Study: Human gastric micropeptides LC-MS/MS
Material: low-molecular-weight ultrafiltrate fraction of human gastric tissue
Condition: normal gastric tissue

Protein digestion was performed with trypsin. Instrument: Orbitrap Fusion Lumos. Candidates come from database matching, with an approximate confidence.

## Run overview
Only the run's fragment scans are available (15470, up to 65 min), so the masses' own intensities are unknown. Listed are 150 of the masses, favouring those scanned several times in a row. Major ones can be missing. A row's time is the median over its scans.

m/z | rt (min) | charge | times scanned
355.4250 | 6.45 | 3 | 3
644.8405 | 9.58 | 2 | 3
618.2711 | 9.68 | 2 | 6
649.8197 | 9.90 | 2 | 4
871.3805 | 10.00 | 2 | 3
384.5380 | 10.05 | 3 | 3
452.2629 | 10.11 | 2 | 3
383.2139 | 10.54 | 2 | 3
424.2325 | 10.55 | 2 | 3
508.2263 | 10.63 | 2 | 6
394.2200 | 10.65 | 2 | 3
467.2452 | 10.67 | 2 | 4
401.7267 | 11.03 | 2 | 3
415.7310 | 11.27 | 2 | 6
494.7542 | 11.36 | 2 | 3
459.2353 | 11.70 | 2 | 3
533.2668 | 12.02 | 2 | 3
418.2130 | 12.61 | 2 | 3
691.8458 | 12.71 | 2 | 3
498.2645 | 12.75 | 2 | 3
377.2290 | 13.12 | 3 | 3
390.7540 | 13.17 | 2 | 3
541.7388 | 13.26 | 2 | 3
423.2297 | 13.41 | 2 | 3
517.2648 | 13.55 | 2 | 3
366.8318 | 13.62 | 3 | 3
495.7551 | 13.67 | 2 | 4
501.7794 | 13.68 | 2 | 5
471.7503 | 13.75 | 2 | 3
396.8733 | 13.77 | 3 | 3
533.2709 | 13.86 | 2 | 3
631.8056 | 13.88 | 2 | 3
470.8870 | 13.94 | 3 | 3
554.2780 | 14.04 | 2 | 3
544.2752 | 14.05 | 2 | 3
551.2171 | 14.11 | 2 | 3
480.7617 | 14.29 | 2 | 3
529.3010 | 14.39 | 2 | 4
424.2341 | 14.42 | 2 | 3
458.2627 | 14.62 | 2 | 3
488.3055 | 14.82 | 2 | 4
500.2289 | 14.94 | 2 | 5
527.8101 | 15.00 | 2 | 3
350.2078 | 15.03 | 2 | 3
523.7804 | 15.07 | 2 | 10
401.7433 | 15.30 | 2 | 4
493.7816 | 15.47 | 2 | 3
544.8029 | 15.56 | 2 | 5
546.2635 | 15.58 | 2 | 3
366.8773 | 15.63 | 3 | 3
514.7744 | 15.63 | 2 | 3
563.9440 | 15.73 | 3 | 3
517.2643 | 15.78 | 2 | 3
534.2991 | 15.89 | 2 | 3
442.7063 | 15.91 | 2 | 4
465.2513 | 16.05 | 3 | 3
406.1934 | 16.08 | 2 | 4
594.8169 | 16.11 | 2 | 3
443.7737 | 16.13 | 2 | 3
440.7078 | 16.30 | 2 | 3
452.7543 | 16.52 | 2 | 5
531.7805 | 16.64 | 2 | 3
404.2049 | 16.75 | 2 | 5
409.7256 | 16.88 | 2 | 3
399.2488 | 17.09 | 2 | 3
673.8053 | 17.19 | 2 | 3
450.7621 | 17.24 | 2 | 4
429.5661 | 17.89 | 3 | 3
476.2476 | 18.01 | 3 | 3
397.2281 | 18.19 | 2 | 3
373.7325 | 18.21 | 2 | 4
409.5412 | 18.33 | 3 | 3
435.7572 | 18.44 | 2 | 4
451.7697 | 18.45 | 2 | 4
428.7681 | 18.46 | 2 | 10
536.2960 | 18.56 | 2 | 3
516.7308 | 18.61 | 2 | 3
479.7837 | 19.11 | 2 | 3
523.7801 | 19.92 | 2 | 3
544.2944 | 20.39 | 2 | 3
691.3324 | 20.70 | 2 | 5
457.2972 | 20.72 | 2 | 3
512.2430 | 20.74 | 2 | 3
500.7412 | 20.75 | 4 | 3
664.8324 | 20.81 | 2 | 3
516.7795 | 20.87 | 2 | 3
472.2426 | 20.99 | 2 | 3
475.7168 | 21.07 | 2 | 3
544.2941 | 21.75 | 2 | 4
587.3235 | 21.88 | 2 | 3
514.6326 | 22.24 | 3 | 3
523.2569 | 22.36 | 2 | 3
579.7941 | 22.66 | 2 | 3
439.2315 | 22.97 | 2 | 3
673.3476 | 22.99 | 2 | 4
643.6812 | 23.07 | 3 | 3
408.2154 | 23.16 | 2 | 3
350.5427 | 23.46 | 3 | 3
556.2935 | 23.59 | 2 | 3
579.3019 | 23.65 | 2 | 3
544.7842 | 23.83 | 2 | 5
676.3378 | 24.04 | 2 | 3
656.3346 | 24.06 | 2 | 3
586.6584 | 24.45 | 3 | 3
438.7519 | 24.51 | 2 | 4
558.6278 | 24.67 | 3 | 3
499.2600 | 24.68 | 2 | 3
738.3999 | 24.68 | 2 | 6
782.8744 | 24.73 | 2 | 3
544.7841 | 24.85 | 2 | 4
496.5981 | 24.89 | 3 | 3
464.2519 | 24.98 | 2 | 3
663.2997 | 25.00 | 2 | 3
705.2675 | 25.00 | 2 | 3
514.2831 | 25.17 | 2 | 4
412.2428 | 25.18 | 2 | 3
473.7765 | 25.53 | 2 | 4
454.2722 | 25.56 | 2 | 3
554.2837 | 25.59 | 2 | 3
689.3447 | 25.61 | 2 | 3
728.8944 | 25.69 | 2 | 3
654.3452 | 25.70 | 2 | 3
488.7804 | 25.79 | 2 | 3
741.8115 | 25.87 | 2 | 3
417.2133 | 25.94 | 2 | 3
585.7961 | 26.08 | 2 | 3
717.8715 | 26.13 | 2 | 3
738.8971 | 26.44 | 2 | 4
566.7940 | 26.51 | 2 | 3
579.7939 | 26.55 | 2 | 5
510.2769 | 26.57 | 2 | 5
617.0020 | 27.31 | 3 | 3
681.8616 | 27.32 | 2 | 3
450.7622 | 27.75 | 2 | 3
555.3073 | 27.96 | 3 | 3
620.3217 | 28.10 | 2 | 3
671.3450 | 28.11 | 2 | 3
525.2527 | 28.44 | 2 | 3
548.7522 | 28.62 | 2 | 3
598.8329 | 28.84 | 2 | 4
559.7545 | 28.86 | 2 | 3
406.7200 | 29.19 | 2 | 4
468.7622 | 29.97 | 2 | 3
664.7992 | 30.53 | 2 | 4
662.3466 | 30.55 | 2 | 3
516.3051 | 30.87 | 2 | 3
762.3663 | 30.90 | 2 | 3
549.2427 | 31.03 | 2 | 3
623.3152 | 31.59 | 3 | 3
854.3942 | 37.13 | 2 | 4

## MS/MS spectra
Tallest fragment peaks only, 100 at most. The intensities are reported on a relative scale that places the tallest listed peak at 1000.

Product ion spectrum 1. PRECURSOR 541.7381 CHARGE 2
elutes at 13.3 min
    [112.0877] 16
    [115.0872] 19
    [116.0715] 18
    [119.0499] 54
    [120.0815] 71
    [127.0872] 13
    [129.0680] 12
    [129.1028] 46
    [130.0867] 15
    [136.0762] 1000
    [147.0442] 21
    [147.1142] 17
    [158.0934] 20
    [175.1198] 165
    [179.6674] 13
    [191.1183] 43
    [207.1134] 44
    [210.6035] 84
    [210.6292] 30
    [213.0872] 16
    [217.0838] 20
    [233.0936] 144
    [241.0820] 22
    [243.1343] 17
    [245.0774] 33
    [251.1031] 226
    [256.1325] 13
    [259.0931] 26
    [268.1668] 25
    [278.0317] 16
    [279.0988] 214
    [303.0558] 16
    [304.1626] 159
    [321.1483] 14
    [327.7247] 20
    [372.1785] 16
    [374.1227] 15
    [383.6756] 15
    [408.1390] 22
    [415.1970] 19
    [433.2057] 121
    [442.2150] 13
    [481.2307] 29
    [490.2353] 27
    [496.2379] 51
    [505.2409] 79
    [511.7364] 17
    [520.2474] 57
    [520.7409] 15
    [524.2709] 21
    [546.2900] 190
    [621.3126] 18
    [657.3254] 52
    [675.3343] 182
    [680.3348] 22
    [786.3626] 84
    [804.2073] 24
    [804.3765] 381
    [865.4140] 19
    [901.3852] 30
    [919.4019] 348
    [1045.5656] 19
Likeliest peptide: YDEELEER [near certain, 99%]
Source protein: Transgelin (TAGLN, Q01995)
Annotation: imm R-NH3 112.0877, imm Y 136.0762, y1-NH3 158.0934, y1 175.1198, internal DE-CO 217.0838, internal EE-H2O 241.0820, internal EL 243.1343, internal DE 245.0774, a2 251.1031, internal EE 259.0931, b2 279.0988, y2 304.1626, internal EEL 372.1785, internal DEE 374.1227, b3 408.1390, y3-H2O 415.1970, y3 433.2057, y4 546.2900, y5-H2O 657.3254, y5 675.3343, y6-H2O 786.3626, y6 804.3765, y7-H2O 901.3852, y7 919.4019

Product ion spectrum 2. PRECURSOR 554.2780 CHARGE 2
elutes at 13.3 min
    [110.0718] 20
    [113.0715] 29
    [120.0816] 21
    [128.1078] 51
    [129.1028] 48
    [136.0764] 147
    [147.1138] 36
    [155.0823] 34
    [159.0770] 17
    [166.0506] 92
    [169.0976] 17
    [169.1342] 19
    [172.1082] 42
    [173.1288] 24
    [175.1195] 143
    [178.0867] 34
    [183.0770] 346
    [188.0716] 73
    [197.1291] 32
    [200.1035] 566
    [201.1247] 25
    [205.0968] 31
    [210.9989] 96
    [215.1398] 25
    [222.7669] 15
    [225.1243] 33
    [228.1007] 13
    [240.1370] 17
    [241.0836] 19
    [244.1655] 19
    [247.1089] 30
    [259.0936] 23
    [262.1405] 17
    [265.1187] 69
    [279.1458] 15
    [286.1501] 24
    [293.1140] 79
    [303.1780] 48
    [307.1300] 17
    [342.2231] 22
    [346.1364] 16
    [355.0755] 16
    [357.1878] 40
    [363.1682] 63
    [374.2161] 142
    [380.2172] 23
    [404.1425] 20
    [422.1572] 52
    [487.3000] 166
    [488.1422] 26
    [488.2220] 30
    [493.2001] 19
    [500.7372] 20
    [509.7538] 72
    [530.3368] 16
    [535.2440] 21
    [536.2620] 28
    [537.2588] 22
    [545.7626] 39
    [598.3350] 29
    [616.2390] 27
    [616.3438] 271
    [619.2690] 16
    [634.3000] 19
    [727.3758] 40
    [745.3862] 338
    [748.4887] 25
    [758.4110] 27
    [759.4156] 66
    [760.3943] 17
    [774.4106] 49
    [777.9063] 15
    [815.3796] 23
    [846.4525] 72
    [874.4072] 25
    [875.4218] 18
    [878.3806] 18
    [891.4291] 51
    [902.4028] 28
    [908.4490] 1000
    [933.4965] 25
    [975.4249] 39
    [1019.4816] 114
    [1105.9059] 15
Likeliest peptide: AQYEEIAQR [near certain, 99%]
Source protein: Keratin, type II cytoskeletal 2 epidermal (KRT2, P35908) (or a close relative), a common contaminant
Annotation: imm Y 136.0764, a2 172.1082, y1 175.1195, b2-NH3 183.0770, b2 200.1035, internal EE-H2O 241.0836, internal EE 259.0936, internal YE-CO 265.1187, y2-NH3 286.1501, internal YE 293.1140, y2 303.1780, y3-NH3 357.1878, b3 363.1682, y3 374.2161, internal YEE 422.1572, y4 487.3000, y8-H2O 2+ 509.7538, internal YEEI 535.2440, prec-NH3 2+ 545.7626, y5-H2O 598.3350, y5 616.3438, y6-H2O 727.3758, y6 745.3862, y7-NH3 891.4291, y7 908.4490, y8-NH3 1019.4816

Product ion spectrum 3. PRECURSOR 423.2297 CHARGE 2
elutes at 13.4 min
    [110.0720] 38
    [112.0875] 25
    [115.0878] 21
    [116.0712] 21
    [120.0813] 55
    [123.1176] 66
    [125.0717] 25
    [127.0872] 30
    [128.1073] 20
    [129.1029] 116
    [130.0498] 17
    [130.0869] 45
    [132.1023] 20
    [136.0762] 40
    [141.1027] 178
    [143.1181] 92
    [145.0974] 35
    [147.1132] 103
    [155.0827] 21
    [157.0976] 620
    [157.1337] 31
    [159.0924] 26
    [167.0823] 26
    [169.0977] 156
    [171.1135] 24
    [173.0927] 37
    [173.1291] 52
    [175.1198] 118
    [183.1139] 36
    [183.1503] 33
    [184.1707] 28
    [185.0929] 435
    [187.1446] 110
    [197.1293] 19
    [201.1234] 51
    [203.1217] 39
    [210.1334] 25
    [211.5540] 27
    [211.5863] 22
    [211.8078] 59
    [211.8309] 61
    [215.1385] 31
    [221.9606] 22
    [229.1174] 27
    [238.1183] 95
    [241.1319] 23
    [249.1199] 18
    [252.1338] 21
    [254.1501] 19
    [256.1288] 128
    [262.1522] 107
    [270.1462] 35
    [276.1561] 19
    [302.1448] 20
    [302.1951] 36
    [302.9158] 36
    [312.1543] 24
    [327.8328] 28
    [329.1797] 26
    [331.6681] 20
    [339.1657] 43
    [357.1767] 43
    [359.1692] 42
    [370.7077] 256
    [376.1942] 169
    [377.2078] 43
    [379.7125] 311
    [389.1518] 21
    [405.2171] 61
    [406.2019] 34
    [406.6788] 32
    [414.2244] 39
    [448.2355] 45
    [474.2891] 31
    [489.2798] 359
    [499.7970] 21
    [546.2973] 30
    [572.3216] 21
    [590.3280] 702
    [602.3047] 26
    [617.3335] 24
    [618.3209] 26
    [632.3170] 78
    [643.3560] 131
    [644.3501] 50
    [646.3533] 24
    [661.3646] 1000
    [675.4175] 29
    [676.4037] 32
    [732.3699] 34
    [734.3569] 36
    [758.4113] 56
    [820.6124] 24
Likeliest peptide: SPATLNSR [near certain, 99%]
Source protein: Trypsin (P00761, Sus scrofa), a common contaminant
Annotation: imm R-NH3 112.0875, internal PA-CO 141.1027, internal AT-CO 145.0974, internal AT-H2O 155.0827, a2 157.0976, b2-H2O 167.0823, internal PA 169.0977, internal AT 173.0927, y1 175.1198, b2 185.0929, internal TL-CO 187.1446, internal TL-H2O 197.1293, internal TL 215.1385, b3-H2O 238.1183, internal PAT-H2O 252.1338, b3 256.1288, y2 262.1522, internal PAT 270.1462, b4-H2O 339.1657, b4 357.1767, y3-NH3 359.1692, y7-H2O 2+ 370.7077, y3 376.1942, y7 2+ 379.7125, prec-H2O 2+ 414.2244, y4 489.2798, y5-H2O 572.3216, y5 590.3280, y6-H2O 643.3560, y6 661.3646, y7 758.4113

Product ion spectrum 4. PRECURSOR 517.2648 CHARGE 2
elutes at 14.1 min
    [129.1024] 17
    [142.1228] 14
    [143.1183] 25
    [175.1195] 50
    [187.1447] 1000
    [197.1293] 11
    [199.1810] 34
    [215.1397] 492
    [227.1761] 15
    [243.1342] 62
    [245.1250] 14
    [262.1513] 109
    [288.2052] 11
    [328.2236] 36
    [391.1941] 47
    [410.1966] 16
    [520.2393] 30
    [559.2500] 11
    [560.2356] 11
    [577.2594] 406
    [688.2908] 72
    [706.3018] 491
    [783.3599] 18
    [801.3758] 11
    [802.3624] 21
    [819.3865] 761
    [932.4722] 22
Likeliest peptide: TLLEGEESR [near certain, 99%]
Source protein: Keratin, type II cytoskeletal 1 (KRT1, P04264) (or a close relative), a common contaminant
Annotation: y1 175.1195, a2 187.1447, b2-H2O 197.1293, internal LL-CO 199.1810, b2 215.1397, internal LL 227.1761, internal LE 243.1342, y2-NH3 245.1250, y2 262.1513, b3 328.2236, y3 391.1941, y7 2+ 410.1966, y4 520.2393, y5-H2O 559.2500, y5-NH3 560.2356, y5 577.2594, y6-H2O 688.2908, y6 706.3018, y7-H2O 801.3758, y7-NH3 802.3624, y7 819.3865, y8 932.4722

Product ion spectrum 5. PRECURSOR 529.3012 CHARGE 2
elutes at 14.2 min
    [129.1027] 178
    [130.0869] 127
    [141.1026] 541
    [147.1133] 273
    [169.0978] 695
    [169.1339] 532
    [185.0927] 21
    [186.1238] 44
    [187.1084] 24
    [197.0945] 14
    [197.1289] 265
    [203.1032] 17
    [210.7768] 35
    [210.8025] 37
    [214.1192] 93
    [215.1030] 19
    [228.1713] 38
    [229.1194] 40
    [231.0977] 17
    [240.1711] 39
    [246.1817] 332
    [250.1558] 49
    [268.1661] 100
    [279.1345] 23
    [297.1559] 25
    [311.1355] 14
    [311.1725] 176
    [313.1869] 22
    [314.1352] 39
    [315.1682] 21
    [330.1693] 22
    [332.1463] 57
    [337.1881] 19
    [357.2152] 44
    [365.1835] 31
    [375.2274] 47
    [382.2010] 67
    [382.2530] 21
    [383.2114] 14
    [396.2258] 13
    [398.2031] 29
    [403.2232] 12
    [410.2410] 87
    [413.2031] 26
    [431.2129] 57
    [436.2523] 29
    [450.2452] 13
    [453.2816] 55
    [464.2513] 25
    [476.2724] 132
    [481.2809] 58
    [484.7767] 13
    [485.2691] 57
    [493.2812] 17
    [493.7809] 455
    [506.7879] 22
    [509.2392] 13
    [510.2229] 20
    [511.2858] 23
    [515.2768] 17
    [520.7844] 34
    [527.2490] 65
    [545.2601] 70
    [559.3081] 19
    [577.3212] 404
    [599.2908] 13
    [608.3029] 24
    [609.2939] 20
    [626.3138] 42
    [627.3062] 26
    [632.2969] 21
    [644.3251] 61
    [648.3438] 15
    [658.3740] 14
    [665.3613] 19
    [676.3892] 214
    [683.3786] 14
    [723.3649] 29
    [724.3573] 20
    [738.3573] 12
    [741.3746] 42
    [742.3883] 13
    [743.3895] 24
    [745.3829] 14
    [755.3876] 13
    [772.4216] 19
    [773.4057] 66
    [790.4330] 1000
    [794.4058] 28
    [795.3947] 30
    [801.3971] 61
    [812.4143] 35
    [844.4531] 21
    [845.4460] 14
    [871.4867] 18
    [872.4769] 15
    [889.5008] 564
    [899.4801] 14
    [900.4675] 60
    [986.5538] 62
Likeliest peptide: APVNVTTEVK [near certain, 99%]
Source protein: Elongation factor 1-alpha 1 (EEF1A1, P68104) (or a close relative)
Annotation: y1-H2O 129.1027, y1-NH3 130.0869, a2 141.1026, y1 147.1133, b2 169.0978, internal PV-CO 169.1339, internal TT-H2O 185.0927, internal VN-CO 186.1238, internal PV 197.1289, internal TT 203.1032, internal VN 214.1192, y2-H2O 228.1713, internal EV 229.1194, internal TE 231.0977, a3 240.1711, y2 246.1817, b3-H2O 250.1558, b3 268.1661, internal NVT-H2O 297.1559, internal PVN 311.1725, internal VNV 313.1869, internal TTE-H2O 314.1352, internal NVT 315.1682, internal TEV 330.1693, internal TTE 332.1463, y3-H2O 357.2152, b4-NH3 365.1835, y3 375.2274, internal PVNV 410.2410, internal VTTE 431.2129, y8-H2O 2+ 436.2523, a5 453.2816, b5-NH3 464.2513, y4 476.2724, b5 481.2809, y9-H2O 2+ 484.7767, y9-NH3 2+ 485.2691, y9 2+ 493.7809, internal PVNVT 511.2858, prec-NH3 2+ 520.7844, y5-H2O 559.3081, y5 577.3212, y6-H2O 658.3740, b7-H2O 665.3613, y6 676.3892, b7 683.3786, y7-H2O 772.4216, y7-NH3 773.4057, y7 790.4330, b8-H2O 794.4058, b8-NH3 795.3947, b8 812.4143, y8-H2O 871.4867, y8-NH3 872.4769, y8 889.5008, y9 986.5538

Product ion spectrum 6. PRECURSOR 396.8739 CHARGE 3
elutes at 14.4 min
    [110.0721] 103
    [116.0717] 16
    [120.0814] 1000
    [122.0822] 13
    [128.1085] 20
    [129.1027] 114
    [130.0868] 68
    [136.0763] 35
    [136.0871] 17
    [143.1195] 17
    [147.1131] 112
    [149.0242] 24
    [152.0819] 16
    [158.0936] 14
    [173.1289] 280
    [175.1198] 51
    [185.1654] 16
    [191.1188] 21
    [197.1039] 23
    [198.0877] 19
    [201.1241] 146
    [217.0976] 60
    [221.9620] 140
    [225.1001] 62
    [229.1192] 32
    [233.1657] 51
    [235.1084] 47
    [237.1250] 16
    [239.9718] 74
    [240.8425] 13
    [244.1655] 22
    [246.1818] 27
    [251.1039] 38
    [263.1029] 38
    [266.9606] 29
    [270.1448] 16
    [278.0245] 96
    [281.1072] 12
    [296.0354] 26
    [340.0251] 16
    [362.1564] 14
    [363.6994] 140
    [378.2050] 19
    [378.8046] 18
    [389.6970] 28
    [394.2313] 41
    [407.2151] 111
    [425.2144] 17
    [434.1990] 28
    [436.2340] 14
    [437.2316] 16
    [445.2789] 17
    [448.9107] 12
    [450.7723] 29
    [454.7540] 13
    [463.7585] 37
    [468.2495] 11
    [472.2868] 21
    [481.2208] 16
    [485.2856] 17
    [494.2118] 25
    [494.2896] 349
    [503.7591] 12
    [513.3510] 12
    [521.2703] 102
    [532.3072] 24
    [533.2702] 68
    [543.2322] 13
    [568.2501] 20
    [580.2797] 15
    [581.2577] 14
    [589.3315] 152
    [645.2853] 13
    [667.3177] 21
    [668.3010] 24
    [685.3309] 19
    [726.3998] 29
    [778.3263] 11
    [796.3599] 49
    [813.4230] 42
Likeliest peptide: FDLSHGSAQVK [near certain, 99%]
Source protein: Hemoglobin subunit alpha (HBA1, P69905) (or a close relative)
Annotation: imm H 110.0721, imm F 120.0814, y1-H2O 129.1027, y1-NH3 130.0868, y1 147.1131, internal LS-CO 173.1289, internal SH-CO 197.1039, internal LS 201.1241, internal SH 225.1001, internal DL 229.1192, a2 235.1084, y2 246.1818, b2 263.1029, y7 2+ 363.6994, y8 2+ 407.2151, y4 445.2789, y9-H2O 2+ 454.7540, y9 2+ 463.7585, y10 2+ 521.2703, y5 532.3072, y6 589.3315, y8 813.4230

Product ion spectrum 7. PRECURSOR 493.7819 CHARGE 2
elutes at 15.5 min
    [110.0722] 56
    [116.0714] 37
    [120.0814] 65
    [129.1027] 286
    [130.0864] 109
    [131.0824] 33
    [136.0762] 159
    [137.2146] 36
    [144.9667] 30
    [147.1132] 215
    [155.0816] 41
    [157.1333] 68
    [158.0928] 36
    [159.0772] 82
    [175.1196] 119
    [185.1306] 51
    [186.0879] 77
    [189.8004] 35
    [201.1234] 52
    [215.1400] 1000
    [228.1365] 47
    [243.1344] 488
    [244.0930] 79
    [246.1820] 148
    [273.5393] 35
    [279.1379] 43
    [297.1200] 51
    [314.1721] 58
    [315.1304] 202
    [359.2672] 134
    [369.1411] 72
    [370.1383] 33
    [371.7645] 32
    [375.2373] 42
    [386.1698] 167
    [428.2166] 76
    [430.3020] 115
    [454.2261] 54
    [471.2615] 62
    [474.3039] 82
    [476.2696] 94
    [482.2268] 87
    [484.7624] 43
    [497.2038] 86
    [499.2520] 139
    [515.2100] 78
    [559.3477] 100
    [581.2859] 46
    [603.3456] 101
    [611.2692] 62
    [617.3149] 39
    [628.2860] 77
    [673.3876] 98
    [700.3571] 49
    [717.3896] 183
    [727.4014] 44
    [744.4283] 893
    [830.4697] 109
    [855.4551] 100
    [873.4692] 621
Likeliest peptide: IEANEALVK [near certain, 99%]
Source protein: ATP synthase F(1) complex subunit delta, mitochondrial (ATP5F1D, P30049)
Annotation: y1-H2O 129.1027, y1-NH3 130.0864, y1 147.1132, internal AL-CO 157.1333, internal AN-CO 158.0928, internal AL 185.1306, internal AN 186.0879, a2 215.1400, b2 243.1344, internal NE 244.0930, y2 246.1820, internal EAN-H2O 297.1200, b3 314.1721, internal EAN 315.1304, y3 359.2672, internal ANEA 386.1698, b4 428.2166, y4 430.3020, y5 559.3477, b6-NH3 611.2692, y6 673.3876, y7-NH3 727.4014, y7 744.4283, y8-H2O 855.4551, y8 873.4692

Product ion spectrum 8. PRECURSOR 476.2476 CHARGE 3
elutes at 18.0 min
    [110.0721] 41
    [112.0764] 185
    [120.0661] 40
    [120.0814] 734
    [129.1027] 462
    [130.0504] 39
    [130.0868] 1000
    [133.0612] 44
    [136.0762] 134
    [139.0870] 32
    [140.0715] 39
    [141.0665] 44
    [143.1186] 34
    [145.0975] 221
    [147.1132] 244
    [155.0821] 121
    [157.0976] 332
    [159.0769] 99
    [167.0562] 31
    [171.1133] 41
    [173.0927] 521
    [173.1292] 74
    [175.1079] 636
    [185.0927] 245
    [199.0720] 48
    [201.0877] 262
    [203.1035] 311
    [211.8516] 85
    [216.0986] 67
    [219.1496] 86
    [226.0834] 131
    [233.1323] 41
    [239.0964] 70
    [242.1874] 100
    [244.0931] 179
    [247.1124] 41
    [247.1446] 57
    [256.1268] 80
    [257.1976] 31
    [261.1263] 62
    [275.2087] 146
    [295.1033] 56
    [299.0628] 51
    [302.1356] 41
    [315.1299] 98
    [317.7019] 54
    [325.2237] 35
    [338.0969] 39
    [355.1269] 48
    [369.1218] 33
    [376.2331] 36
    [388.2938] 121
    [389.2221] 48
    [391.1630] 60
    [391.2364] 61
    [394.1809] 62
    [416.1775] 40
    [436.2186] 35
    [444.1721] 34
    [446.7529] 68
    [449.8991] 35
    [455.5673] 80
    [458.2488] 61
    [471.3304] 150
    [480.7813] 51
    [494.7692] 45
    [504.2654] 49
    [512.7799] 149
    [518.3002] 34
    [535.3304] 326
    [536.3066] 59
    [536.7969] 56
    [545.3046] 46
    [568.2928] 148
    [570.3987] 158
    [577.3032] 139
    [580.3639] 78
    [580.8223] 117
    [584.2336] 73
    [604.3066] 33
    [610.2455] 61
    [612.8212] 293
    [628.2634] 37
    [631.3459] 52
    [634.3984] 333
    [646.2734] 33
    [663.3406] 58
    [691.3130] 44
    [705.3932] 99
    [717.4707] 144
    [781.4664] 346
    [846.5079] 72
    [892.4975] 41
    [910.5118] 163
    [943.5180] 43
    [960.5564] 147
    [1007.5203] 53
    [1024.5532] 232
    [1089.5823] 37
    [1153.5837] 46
Likeliest peptide: TTAENEFVM(ox)LKK [near certain, 99%]
Source protein: Keratin, type II cytoskeletal 5 (KRT5, P13647) (or a close relative), a common contaminant
Annotation: imm F 120.0814, y1-H2O 129.1027, y1-NH3 130.0868, internal TA-CO 145.0975, y1 147.1132, internal TA-H2O 155.0821, internal TA 173.0927, a2 175.1079, b2-H2O 185.0927, internal AE 201.0877, b2 203.1035, internal EN-CO 216.0986, internal FV-CO 219.1496, internal EN-H2O 226.0834, internal M(ox)L-CO 233.1323, internal LK 242.1874, internal EN 244.0931, internal VM(ox) 247.1124, internal FV 247.1446, b3-H2O 256.1268, y2-H2O 257.1976, internal M(ox)L 261.1263, y2 275.2087, internal TAE 302.1356, internal AEN 315.1299, y5 2+ 317.7019, y3 388.2938, internal M(ox)LK 389.2221, internal NEF 391.1630, y6 2+ 391.2364, internal FVM(ox) 394.1809, internal TAEN 416.1775, internal AENE 444.1721, y7-H2O 2+ 446.7529, y4-CH4SO 471.3304, y8-CH4SO 2+ 480.7813, y8-NH3 2+ 504.2654, y8 2+ 512.7799, y4-NH3 518.3002, y4 535.3304, y9-CH4SO 2+ 545.3046, y9-H2O 2+ 568.2928, y5-CH4SO 570.3987, y9 2+ 577.3032, y10-CH4SO 2+ 580.8223, y10-NH3 2+ 604.3066, y10 2+ 612.8212, b6-H2O 628.2634, y11-CH4SO 2+ 631.3459, y5 634.3984, b6 646.2734, y11 2+ 663.3406, y6-CH4SO 717.4707, y6 781.4664, y7-CH4SO 846.5079, y7-H2O 892.4975, y7 910.5118, y8-CH4SO 960.5564, y8-NH3 1007.5203, y8 1024.5532

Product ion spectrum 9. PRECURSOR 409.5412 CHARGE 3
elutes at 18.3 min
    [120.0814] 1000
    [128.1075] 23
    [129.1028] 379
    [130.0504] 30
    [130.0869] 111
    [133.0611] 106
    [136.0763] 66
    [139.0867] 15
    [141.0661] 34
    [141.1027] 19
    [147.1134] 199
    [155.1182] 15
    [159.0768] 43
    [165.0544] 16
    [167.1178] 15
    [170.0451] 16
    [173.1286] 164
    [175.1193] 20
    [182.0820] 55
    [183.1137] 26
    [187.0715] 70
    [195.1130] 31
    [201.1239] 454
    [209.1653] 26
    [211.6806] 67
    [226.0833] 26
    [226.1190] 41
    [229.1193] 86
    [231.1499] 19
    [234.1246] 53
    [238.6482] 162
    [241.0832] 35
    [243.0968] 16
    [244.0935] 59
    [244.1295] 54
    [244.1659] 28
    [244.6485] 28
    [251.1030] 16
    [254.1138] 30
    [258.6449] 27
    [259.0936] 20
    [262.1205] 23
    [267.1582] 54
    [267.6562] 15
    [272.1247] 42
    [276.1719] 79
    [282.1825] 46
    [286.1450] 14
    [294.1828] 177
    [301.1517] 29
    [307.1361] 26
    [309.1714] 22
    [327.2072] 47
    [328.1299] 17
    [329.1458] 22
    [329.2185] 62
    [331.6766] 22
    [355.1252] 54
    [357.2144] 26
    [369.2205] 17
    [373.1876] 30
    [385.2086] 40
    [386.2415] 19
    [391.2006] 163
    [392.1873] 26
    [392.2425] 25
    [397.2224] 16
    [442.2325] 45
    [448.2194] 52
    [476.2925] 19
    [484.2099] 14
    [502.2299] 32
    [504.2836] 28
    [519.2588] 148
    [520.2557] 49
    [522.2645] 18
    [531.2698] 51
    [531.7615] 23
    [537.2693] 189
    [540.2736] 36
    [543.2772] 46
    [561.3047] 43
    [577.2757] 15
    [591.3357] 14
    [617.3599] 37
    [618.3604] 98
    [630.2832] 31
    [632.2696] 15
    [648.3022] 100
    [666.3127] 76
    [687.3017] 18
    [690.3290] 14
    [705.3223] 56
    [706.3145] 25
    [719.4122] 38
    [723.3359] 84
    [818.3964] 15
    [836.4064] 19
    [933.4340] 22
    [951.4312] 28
Likeliest peptide: FKDLGEENFK [near certain, 99%]
Source protein: Albumin (ALB, P02768)
Annotation: imm F 120.0814, y1-H2O 129.1028, y1-NH3 130.0869, y1 147.1134, internal GE-CO 159.0768, internal GE 187.0715, internal DL-CO 201.1239, internal EN-H2O 226.0833, internal DL 229.1193, internal NF-CO 234.1246, internal EE-H2O 241.0832, internal EN 244.0935, b4-NH3 2+ 244.1295, internal EE 259.0936, internal NF 262.1205, b2 276.1719, y2 294.1828, internal KDL 357.2144, b3-H2O 373.1876, b3 391.2006, b4 504.2836, y4-H2O 519.2588, y9-H2O 2+ 531.2698, y9-NH3 2+ 531.7615, y4 537.2693, y9 2+ 540.2736, b5 561.3047, y5-H2O 648.3022, y5 666.3127, y6-H2O 705.3223, y6 723.3359, b8 933.4340

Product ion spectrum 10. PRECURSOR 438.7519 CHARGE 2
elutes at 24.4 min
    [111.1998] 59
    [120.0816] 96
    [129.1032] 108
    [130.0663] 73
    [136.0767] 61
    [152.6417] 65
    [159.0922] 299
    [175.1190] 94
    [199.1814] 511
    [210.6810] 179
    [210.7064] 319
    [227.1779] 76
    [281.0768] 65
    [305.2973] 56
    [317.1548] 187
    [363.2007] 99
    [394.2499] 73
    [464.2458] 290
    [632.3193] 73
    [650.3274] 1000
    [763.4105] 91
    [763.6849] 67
Likeliest peptide: LLWTTSR [near certain, 98%]
Source protein: Junction plakoglobin (JUP, P14923) (or a close relative)
Annotation: imm W 159.0922, y1 175.1190, a2 199.1814, b2 227.1779, y5-NH3 2+ 317.1548, y3 363.2007, y4 464.2458, y5-H2O 632.3193, y5 650.3274, y6 763.4105

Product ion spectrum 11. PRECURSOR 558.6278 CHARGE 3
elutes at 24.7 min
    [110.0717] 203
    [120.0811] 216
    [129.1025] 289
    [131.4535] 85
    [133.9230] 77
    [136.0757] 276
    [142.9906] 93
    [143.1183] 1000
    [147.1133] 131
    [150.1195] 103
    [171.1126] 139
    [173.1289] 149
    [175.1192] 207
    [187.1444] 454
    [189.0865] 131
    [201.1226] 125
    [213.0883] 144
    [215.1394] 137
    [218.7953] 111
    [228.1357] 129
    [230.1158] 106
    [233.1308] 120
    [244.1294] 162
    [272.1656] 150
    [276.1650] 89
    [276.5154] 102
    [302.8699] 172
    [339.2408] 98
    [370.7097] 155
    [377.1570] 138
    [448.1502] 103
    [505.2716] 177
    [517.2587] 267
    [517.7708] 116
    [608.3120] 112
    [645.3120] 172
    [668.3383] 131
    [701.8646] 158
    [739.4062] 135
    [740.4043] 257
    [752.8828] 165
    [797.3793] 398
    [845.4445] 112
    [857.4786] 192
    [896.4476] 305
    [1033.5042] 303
Likeliest peptide: GITINAAHVEYSTAAR [near certain, 99%]
Source protein: Elongation factor Tu, mitochondrial (TUFM, P49411)
Annotation: imm H 110.0717, imm Y 136.0757, a2 143.1183, b2 171.1126, y1 175.1192, internal IT-CO 187.1444, internal ST 189.0865, internal IT 215.1394, internal IN 228.1357, internal TAA 244.1294, b3 272.1656, y5 505.2716, y9 2+ 517.2587, y12 2+ 645.3120, y6 668.3383, y13 2+ 701.8646, y7 797.3793, y8 896.4476, y9 1033.5042

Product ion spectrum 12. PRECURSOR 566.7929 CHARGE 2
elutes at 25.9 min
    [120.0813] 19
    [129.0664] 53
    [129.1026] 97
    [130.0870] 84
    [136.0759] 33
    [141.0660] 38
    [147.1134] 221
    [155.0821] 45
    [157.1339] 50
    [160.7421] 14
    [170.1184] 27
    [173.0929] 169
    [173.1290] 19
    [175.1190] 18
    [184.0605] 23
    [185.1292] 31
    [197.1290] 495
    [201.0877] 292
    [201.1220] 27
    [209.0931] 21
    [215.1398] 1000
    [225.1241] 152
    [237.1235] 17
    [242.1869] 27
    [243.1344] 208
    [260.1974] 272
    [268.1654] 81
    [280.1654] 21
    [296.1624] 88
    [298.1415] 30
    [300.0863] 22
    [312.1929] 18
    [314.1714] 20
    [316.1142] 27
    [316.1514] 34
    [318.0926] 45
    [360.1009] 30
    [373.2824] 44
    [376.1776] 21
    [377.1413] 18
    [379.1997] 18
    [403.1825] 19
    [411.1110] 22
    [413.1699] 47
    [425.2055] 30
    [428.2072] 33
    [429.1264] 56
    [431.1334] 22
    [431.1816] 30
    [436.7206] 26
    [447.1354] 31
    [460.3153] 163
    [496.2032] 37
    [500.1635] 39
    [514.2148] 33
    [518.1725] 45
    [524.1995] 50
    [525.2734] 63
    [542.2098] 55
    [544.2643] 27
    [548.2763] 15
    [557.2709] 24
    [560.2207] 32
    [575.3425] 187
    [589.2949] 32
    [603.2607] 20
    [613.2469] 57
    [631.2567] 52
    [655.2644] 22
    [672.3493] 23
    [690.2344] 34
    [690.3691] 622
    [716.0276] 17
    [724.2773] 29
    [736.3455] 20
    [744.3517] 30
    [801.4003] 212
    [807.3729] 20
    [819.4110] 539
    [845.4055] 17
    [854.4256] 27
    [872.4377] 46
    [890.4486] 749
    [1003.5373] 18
Likeliest peptide: ELAEDDSILK [near certain, 99%]
Source protein: ATP synthase F(0) complex subunit e, mitochondrial (ATP5ME, P56385)
Annotation: y1-H2O 129.1026, y1-NH3 130.0870, y1 147.1134, internal LA-CO 157.1339, internal AE-CO 173.0929, internal SI-CO 173.1290, internal LA 185.1292, internal AE 201.0877, internal SI 201.1220, a2 215.1398, b2-H2O 225.1241, y2-H2O 242.1869, b2 243.1344, y2 260.1974, b3-H2O 296.1624, internal DSI-H2O 298.1415, internal DDS-H2O 300.0863, b3 314.1714, internal AED 316.1142, internal DSI 316.1514, internal DDS 318.0926, y3 373.2824, b4-H2O 425.2055, internal DDSI 431.1816, y8-H2O 2+ 436.7206, internal EDDS 447.1354, y4 460.3153, y5 575.3425, b6-H2O 655.2644, y6 690.3691, y7-H2O 801.4003, y7 819.4110, y8-H2O 872.4377, y8 890.4486, y9 1003.5373

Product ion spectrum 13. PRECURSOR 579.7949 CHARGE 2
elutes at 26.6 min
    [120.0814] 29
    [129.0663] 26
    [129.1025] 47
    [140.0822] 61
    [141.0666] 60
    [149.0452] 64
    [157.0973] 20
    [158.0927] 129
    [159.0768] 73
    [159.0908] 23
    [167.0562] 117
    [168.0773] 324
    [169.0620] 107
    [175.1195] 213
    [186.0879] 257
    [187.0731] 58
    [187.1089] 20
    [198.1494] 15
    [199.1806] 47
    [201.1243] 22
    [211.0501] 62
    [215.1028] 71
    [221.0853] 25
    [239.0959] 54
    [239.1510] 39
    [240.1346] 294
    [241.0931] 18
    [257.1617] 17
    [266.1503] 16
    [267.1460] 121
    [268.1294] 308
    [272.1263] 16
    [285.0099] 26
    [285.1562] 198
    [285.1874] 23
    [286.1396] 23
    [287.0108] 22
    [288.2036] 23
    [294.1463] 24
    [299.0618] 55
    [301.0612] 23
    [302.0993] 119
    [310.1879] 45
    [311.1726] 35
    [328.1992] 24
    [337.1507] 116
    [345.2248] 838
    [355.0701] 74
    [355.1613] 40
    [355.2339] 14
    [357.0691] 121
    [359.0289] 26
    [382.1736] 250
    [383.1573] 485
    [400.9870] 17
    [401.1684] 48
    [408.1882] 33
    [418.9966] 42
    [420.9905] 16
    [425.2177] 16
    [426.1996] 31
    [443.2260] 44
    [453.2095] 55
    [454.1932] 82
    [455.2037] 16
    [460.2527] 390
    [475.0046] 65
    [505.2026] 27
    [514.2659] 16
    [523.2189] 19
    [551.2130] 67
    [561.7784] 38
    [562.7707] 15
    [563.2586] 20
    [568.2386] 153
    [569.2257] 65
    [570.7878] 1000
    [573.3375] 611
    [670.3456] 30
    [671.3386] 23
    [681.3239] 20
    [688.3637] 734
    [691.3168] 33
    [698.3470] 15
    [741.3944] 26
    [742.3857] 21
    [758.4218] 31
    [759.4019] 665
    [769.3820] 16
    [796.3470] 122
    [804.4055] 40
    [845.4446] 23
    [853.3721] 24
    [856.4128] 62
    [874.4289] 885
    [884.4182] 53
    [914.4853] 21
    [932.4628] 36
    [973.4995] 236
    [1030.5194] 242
Likeliest peptide: QGVDADIN(deam)GLR [near certain, 99%]
Source protein: Keratin, type I cytoskeletal 9 (KRT9, P35527) (or a close relative), a common contaminant
Annotation: internal GV-CO 129.1025, internal GV 157.0973, a2 158.0927, internal DA-CO 159.0768, b2-H2O 168.0773, b2-NH3 169.0620, y1 175.1195, b2 186.0879, internal DA 187.0731, internal VD-CO 187.1089, internal VD 215.1028, a3 257.1617, b3-H2O 267.1460, b3-NH3 268.1294, internal GVD 272.1263, b3 285.1562, internal VDA 286.1396, y2 288.2036, internal DAD 302.0993, y3-NH3 328.1992, y3 345.2248, b4-H2O 382.1736, b4-NH3 383.1573, internal VDAD 401.1684, y4-NH3 443.2260, b5-H2O 453.2095, b5-NH3 454.1932, y4 460.2527, b6-H2O 568.2386, b6-NH3 569.2257, prec-H2O 2+ 570.7878, y5 573.3375, y6-NH3 671.3386, b7-H2O 681.3239, y6 688.3637, y7-H2O 741.3944, y7 759.4019, b8-H2O 796.3470, b9-H2O 853.3721, y8-H2O 856.4128, y8 874.4289, y9 973.4995, y10 1030.5194

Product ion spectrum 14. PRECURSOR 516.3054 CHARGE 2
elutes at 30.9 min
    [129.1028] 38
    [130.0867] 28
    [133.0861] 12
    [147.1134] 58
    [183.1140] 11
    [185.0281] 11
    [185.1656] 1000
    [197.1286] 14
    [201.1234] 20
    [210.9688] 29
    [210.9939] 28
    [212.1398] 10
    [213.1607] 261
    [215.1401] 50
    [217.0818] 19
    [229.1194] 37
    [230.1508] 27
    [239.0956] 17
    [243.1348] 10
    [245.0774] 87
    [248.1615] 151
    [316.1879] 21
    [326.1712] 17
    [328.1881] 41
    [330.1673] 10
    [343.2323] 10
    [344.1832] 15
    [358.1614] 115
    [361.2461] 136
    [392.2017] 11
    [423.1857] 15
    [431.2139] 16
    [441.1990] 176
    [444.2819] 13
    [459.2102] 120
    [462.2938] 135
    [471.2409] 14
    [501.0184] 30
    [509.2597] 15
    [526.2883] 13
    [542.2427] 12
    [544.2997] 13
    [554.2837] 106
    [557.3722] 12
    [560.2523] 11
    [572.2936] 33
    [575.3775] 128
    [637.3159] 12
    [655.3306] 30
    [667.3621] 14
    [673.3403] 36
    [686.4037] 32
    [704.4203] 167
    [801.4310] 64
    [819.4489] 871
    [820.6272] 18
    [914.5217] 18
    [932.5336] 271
Likeliest peptide: VLDELTLTK [near certain, 99%]
Source protein: Keratin, type I cytoskeletal 10 (KRT10, P13645) (or a close relative), a common contaminant
Annotation: y1-H2O 129.1028, y1-NH3 130.0867, y1 147.1134, a2 185.1656, internal LT-H2O 197.1286, internal LD-CO 201.1234, b2 213.1607, internal LT 215.1401, internal DE-CO 217.0818, internal LD 229.1194, y2-H2O 230.1508, internal EL 243.1348, internal DE 245.0774, y2 248.1615, internal TLT 316.1879, internal ELT-H2O 326.1712, b3 328.1881, y3-H2O 343.2323, internal ELT 344.1832, internal LDE 358.1614, y3 361.2461, y4-H2O 444.2819, internal DELT 459.2102, y4 462.2938, y5-H2O 557.3722, y5 575.3775, y6 704.4203, y7-H2O 801.4310, y7 819.4489, y8-H2O 914.5217, y8 932.5336

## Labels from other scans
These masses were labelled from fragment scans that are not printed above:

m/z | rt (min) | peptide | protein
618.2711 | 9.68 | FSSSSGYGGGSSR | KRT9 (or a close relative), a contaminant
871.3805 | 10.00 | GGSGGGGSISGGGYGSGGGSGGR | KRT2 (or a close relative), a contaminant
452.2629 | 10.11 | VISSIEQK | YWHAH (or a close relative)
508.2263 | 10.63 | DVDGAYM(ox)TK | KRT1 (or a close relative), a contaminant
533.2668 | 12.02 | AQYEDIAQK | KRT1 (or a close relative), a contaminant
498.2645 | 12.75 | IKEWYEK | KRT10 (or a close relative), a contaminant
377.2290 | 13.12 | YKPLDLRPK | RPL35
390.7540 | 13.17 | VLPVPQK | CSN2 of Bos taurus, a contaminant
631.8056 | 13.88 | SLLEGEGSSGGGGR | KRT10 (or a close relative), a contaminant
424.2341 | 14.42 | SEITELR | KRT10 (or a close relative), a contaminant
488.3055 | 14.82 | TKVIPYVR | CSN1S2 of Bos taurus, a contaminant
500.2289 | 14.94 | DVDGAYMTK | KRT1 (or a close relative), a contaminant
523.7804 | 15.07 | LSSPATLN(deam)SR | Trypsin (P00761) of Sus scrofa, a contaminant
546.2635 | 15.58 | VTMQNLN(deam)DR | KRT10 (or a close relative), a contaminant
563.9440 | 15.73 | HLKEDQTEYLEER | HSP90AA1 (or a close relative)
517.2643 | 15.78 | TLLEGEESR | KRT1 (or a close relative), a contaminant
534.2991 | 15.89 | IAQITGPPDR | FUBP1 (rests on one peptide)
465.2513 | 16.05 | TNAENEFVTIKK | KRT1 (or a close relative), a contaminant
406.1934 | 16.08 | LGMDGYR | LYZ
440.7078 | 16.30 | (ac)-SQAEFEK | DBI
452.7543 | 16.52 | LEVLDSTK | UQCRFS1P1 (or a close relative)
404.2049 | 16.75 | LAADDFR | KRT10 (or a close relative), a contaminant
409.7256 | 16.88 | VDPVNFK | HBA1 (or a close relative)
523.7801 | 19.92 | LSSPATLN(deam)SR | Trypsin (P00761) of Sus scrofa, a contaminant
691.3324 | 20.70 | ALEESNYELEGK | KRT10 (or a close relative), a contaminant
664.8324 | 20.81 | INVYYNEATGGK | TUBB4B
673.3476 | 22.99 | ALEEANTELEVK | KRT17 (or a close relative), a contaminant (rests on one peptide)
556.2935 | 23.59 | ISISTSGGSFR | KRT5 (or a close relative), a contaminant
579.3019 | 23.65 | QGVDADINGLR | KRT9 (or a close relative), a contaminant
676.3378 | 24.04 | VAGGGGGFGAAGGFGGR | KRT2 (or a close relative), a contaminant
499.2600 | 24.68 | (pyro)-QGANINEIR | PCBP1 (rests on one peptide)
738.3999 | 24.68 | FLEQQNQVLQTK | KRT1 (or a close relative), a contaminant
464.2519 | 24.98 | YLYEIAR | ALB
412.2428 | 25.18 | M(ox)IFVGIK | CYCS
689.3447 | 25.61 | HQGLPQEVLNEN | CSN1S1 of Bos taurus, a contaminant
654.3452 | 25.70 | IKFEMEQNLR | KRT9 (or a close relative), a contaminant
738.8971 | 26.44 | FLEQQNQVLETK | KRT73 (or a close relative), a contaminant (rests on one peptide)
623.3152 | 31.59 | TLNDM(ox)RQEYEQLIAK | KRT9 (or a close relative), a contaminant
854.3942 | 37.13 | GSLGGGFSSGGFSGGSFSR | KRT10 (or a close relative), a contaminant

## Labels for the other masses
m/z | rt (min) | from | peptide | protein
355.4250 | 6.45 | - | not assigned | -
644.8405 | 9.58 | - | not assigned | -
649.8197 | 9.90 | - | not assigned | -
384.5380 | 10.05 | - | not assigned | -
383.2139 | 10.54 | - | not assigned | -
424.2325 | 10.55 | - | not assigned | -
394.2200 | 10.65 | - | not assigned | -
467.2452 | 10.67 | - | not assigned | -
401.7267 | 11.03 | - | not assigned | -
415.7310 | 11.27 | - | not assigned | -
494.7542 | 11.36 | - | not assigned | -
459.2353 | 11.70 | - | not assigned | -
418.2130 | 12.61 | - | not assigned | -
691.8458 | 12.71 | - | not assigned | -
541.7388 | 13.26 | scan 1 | YDEELEER | TAGLN
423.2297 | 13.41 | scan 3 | SPATLNSR | Trypsin (P00761) of Sus scrofa, a contaminant
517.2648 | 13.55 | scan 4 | TLLEGEESR | KRT1 (or a close relative), a contaminant
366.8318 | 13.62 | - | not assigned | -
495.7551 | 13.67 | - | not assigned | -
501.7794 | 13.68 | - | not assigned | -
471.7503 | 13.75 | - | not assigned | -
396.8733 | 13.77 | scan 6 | FDLSHGSAQVK | HBA1 (or a close relative)
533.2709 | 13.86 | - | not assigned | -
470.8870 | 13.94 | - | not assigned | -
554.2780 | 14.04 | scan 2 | AQYEEIAQR | KRT2 (or a close relative), a contaminant
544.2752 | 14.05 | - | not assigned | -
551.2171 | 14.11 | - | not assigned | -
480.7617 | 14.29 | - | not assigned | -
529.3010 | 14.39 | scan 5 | APVNVTTEVK | EEF1A1 (or a close relative)
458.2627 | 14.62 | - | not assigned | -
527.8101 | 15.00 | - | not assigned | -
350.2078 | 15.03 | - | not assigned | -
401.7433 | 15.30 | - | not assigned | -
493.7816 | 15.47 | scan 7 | IEANEALVK | ATP5F1D
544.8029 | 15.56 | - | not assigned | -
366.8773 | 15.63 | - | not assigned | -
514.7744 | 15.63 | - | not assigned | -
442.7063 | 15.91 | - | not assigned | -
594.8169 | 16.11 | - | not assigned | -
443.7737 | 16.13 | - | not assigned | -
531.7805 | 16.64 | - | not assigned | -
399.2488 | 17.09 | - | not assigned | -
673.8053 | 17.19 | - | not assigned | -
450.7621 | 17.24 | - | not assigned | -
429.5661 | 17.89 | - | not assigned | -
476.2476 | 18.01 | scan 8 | TTAENEFVM(ox)LKK | KRT5 (or a close relative), a contaminant
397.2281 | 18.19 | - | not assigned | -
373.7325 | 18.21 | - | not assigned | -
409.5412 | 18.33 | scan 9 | FKDLGEENFK | ALB
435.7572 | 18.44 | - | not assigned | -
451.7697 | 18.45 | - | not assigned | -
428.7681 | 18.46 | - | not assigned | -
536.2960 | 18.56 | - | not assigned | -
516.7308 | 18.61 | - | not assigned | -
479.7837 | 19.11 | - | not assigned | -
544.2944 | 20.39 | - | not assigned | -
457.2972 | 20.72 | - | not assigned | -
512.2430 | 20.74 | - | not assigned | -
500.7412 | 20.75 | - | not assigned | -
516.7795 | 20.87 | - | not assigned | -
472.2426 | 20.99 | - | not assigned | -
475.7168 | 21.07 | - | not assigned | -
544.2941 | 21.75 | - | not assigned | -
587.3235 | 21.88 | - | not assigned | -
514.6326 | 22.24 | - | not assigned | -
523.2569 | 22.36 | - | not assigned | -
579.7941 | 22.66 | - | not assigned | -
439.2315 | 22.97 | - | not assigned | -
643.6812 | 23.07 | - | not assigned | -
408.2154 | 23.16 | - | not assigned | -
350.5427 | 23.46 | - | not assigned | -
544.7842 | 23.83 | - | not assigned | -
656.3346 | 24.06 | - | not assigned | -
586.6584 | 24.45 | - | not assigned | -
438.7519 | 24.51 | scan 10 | LLWTTSR | JUP (or a close relative)
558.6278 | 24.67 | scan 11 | GITINAAHVEYSTAAR | TUFM
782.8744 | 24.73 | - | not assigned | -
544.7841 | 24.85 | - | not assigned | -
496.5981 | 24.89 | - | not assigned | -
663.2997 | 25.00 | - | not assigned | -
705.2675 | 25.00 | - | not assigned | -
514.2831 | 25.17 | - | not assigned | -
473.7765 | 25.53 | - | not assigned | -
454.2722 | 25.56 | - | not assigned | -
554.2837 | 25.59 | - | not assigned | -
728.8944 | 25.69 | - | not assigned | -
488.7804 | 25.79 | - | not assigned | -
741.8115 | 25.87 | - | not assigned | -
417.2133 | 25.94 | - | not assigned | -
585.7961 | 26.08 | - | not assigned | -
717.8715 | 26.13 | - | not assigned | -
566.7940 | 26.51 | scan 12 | ELAEDDSILK | ATP5ME
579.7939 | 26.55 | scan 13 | QGVDADIN(deam)GLR | KRT9 (or a close relative), a contaminant
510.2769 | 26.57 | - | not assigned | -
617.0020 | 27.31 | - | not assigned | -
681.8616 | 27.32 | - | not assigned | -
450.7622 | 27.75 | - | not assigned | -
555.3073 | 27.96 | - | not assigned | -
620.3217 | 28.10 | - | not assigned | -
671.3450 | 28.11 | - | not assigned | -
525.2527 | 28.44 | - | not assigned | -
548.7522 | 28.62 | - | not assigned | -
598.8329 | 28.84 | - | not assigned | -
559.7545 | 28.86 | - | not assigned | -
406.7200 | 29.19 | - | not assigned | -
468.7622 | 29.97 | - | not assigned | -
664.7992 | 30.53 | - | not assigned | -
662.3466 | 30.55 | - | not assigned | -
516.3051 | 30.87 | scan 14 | VLDELTLTK | KRT10 (or a close relative), a contaminant
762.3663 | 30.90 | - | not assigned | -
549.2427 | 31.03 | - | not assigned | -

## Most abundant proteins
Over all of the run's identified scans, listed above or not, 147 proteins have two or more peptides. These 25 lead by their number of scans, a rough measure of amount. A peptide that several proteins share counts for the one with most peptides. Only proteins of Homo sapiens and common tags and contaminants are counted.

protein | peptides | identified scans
Keratin, type II cytoskeletal 1 (KRT1, P04264), a common contaminant | 40 | 101
Trypsin (P00761, Sus scrofa), a common contaminant | 7 | 78
Keratin, type I cytoskeletal 9 (KRT9, P35527), a common contaminant | 20 | 61
Keratin, type I cytoskeletal 10 (KRT10, P13645), a common contaminant | 26 | 58
Keratin, type II cytoskeletal 2 epidermal (KRT2, P35908), a common contaminant | 28 | 48
Keratin, type II cytoskeletal 5 (KRT5, P13647), a common contaminant | 15 | 21
Actin, cytoplasmic 2 (ACTG1, P63261) | 14 | 20
Albumin (ALB, P02768) | 10 | 18
Desmoplakin (DSP, P15924) | 17 | 17
Keratin, type I cytoskeletal 14 (KRT14, P02533), a common contaminant | 12 | 14
Hornerin (HRNR, Q86YZ3), a common contaminant | 12 | 14
Ubiquitin-ribosomal protein eL40 fusion protein (UBA52, P62987) (or a close relative) | 4 | 14
Caldesmon (CALD1, Q05682) | 11 | 12
Keratin, type II cytoskeletal 6A (KRT6A, P02538) (or a close relative), a common contaminant | 10 | 11
Eukaryotic translation initiation factor 3 subunit A (EIF3A, Q14152) | 8 | 10
Elongation factor 1-alpha 1 (EEF1A1, P68104) (or a close relative) | 8 | 10
Hemoglobin subunit beta (HBB, P68871) | 7 | 10
LIM and SH3 domain protein 1 (LASP1, Q14847) | 8 | 9
Hemoglobin subunit alpha (HBA1, P69905) | 5 | 9
Endoplasmin (HSP90B1, P14625) | 8 | 8
ATP synthase F(1) complex subunit alpha, mitochondrial (ATP5F1A, P25705) | 8 | 8
Heat shock protein HSP 90-alpha (HSP90AA1, P07900) | 7 | 8
Alpha-S2-casein (CSN1S2, P02663, Bos taurus), a common contaminant | 6 | 8
Putative cytochrome b-c1 complex subunit Rieske-like protein 1 (UQCRFS1P1, P0C7P4) (or a close relative) | 4 | 8
Tubulin-specific chaperone A (TBCA, O75347) | 6 | 7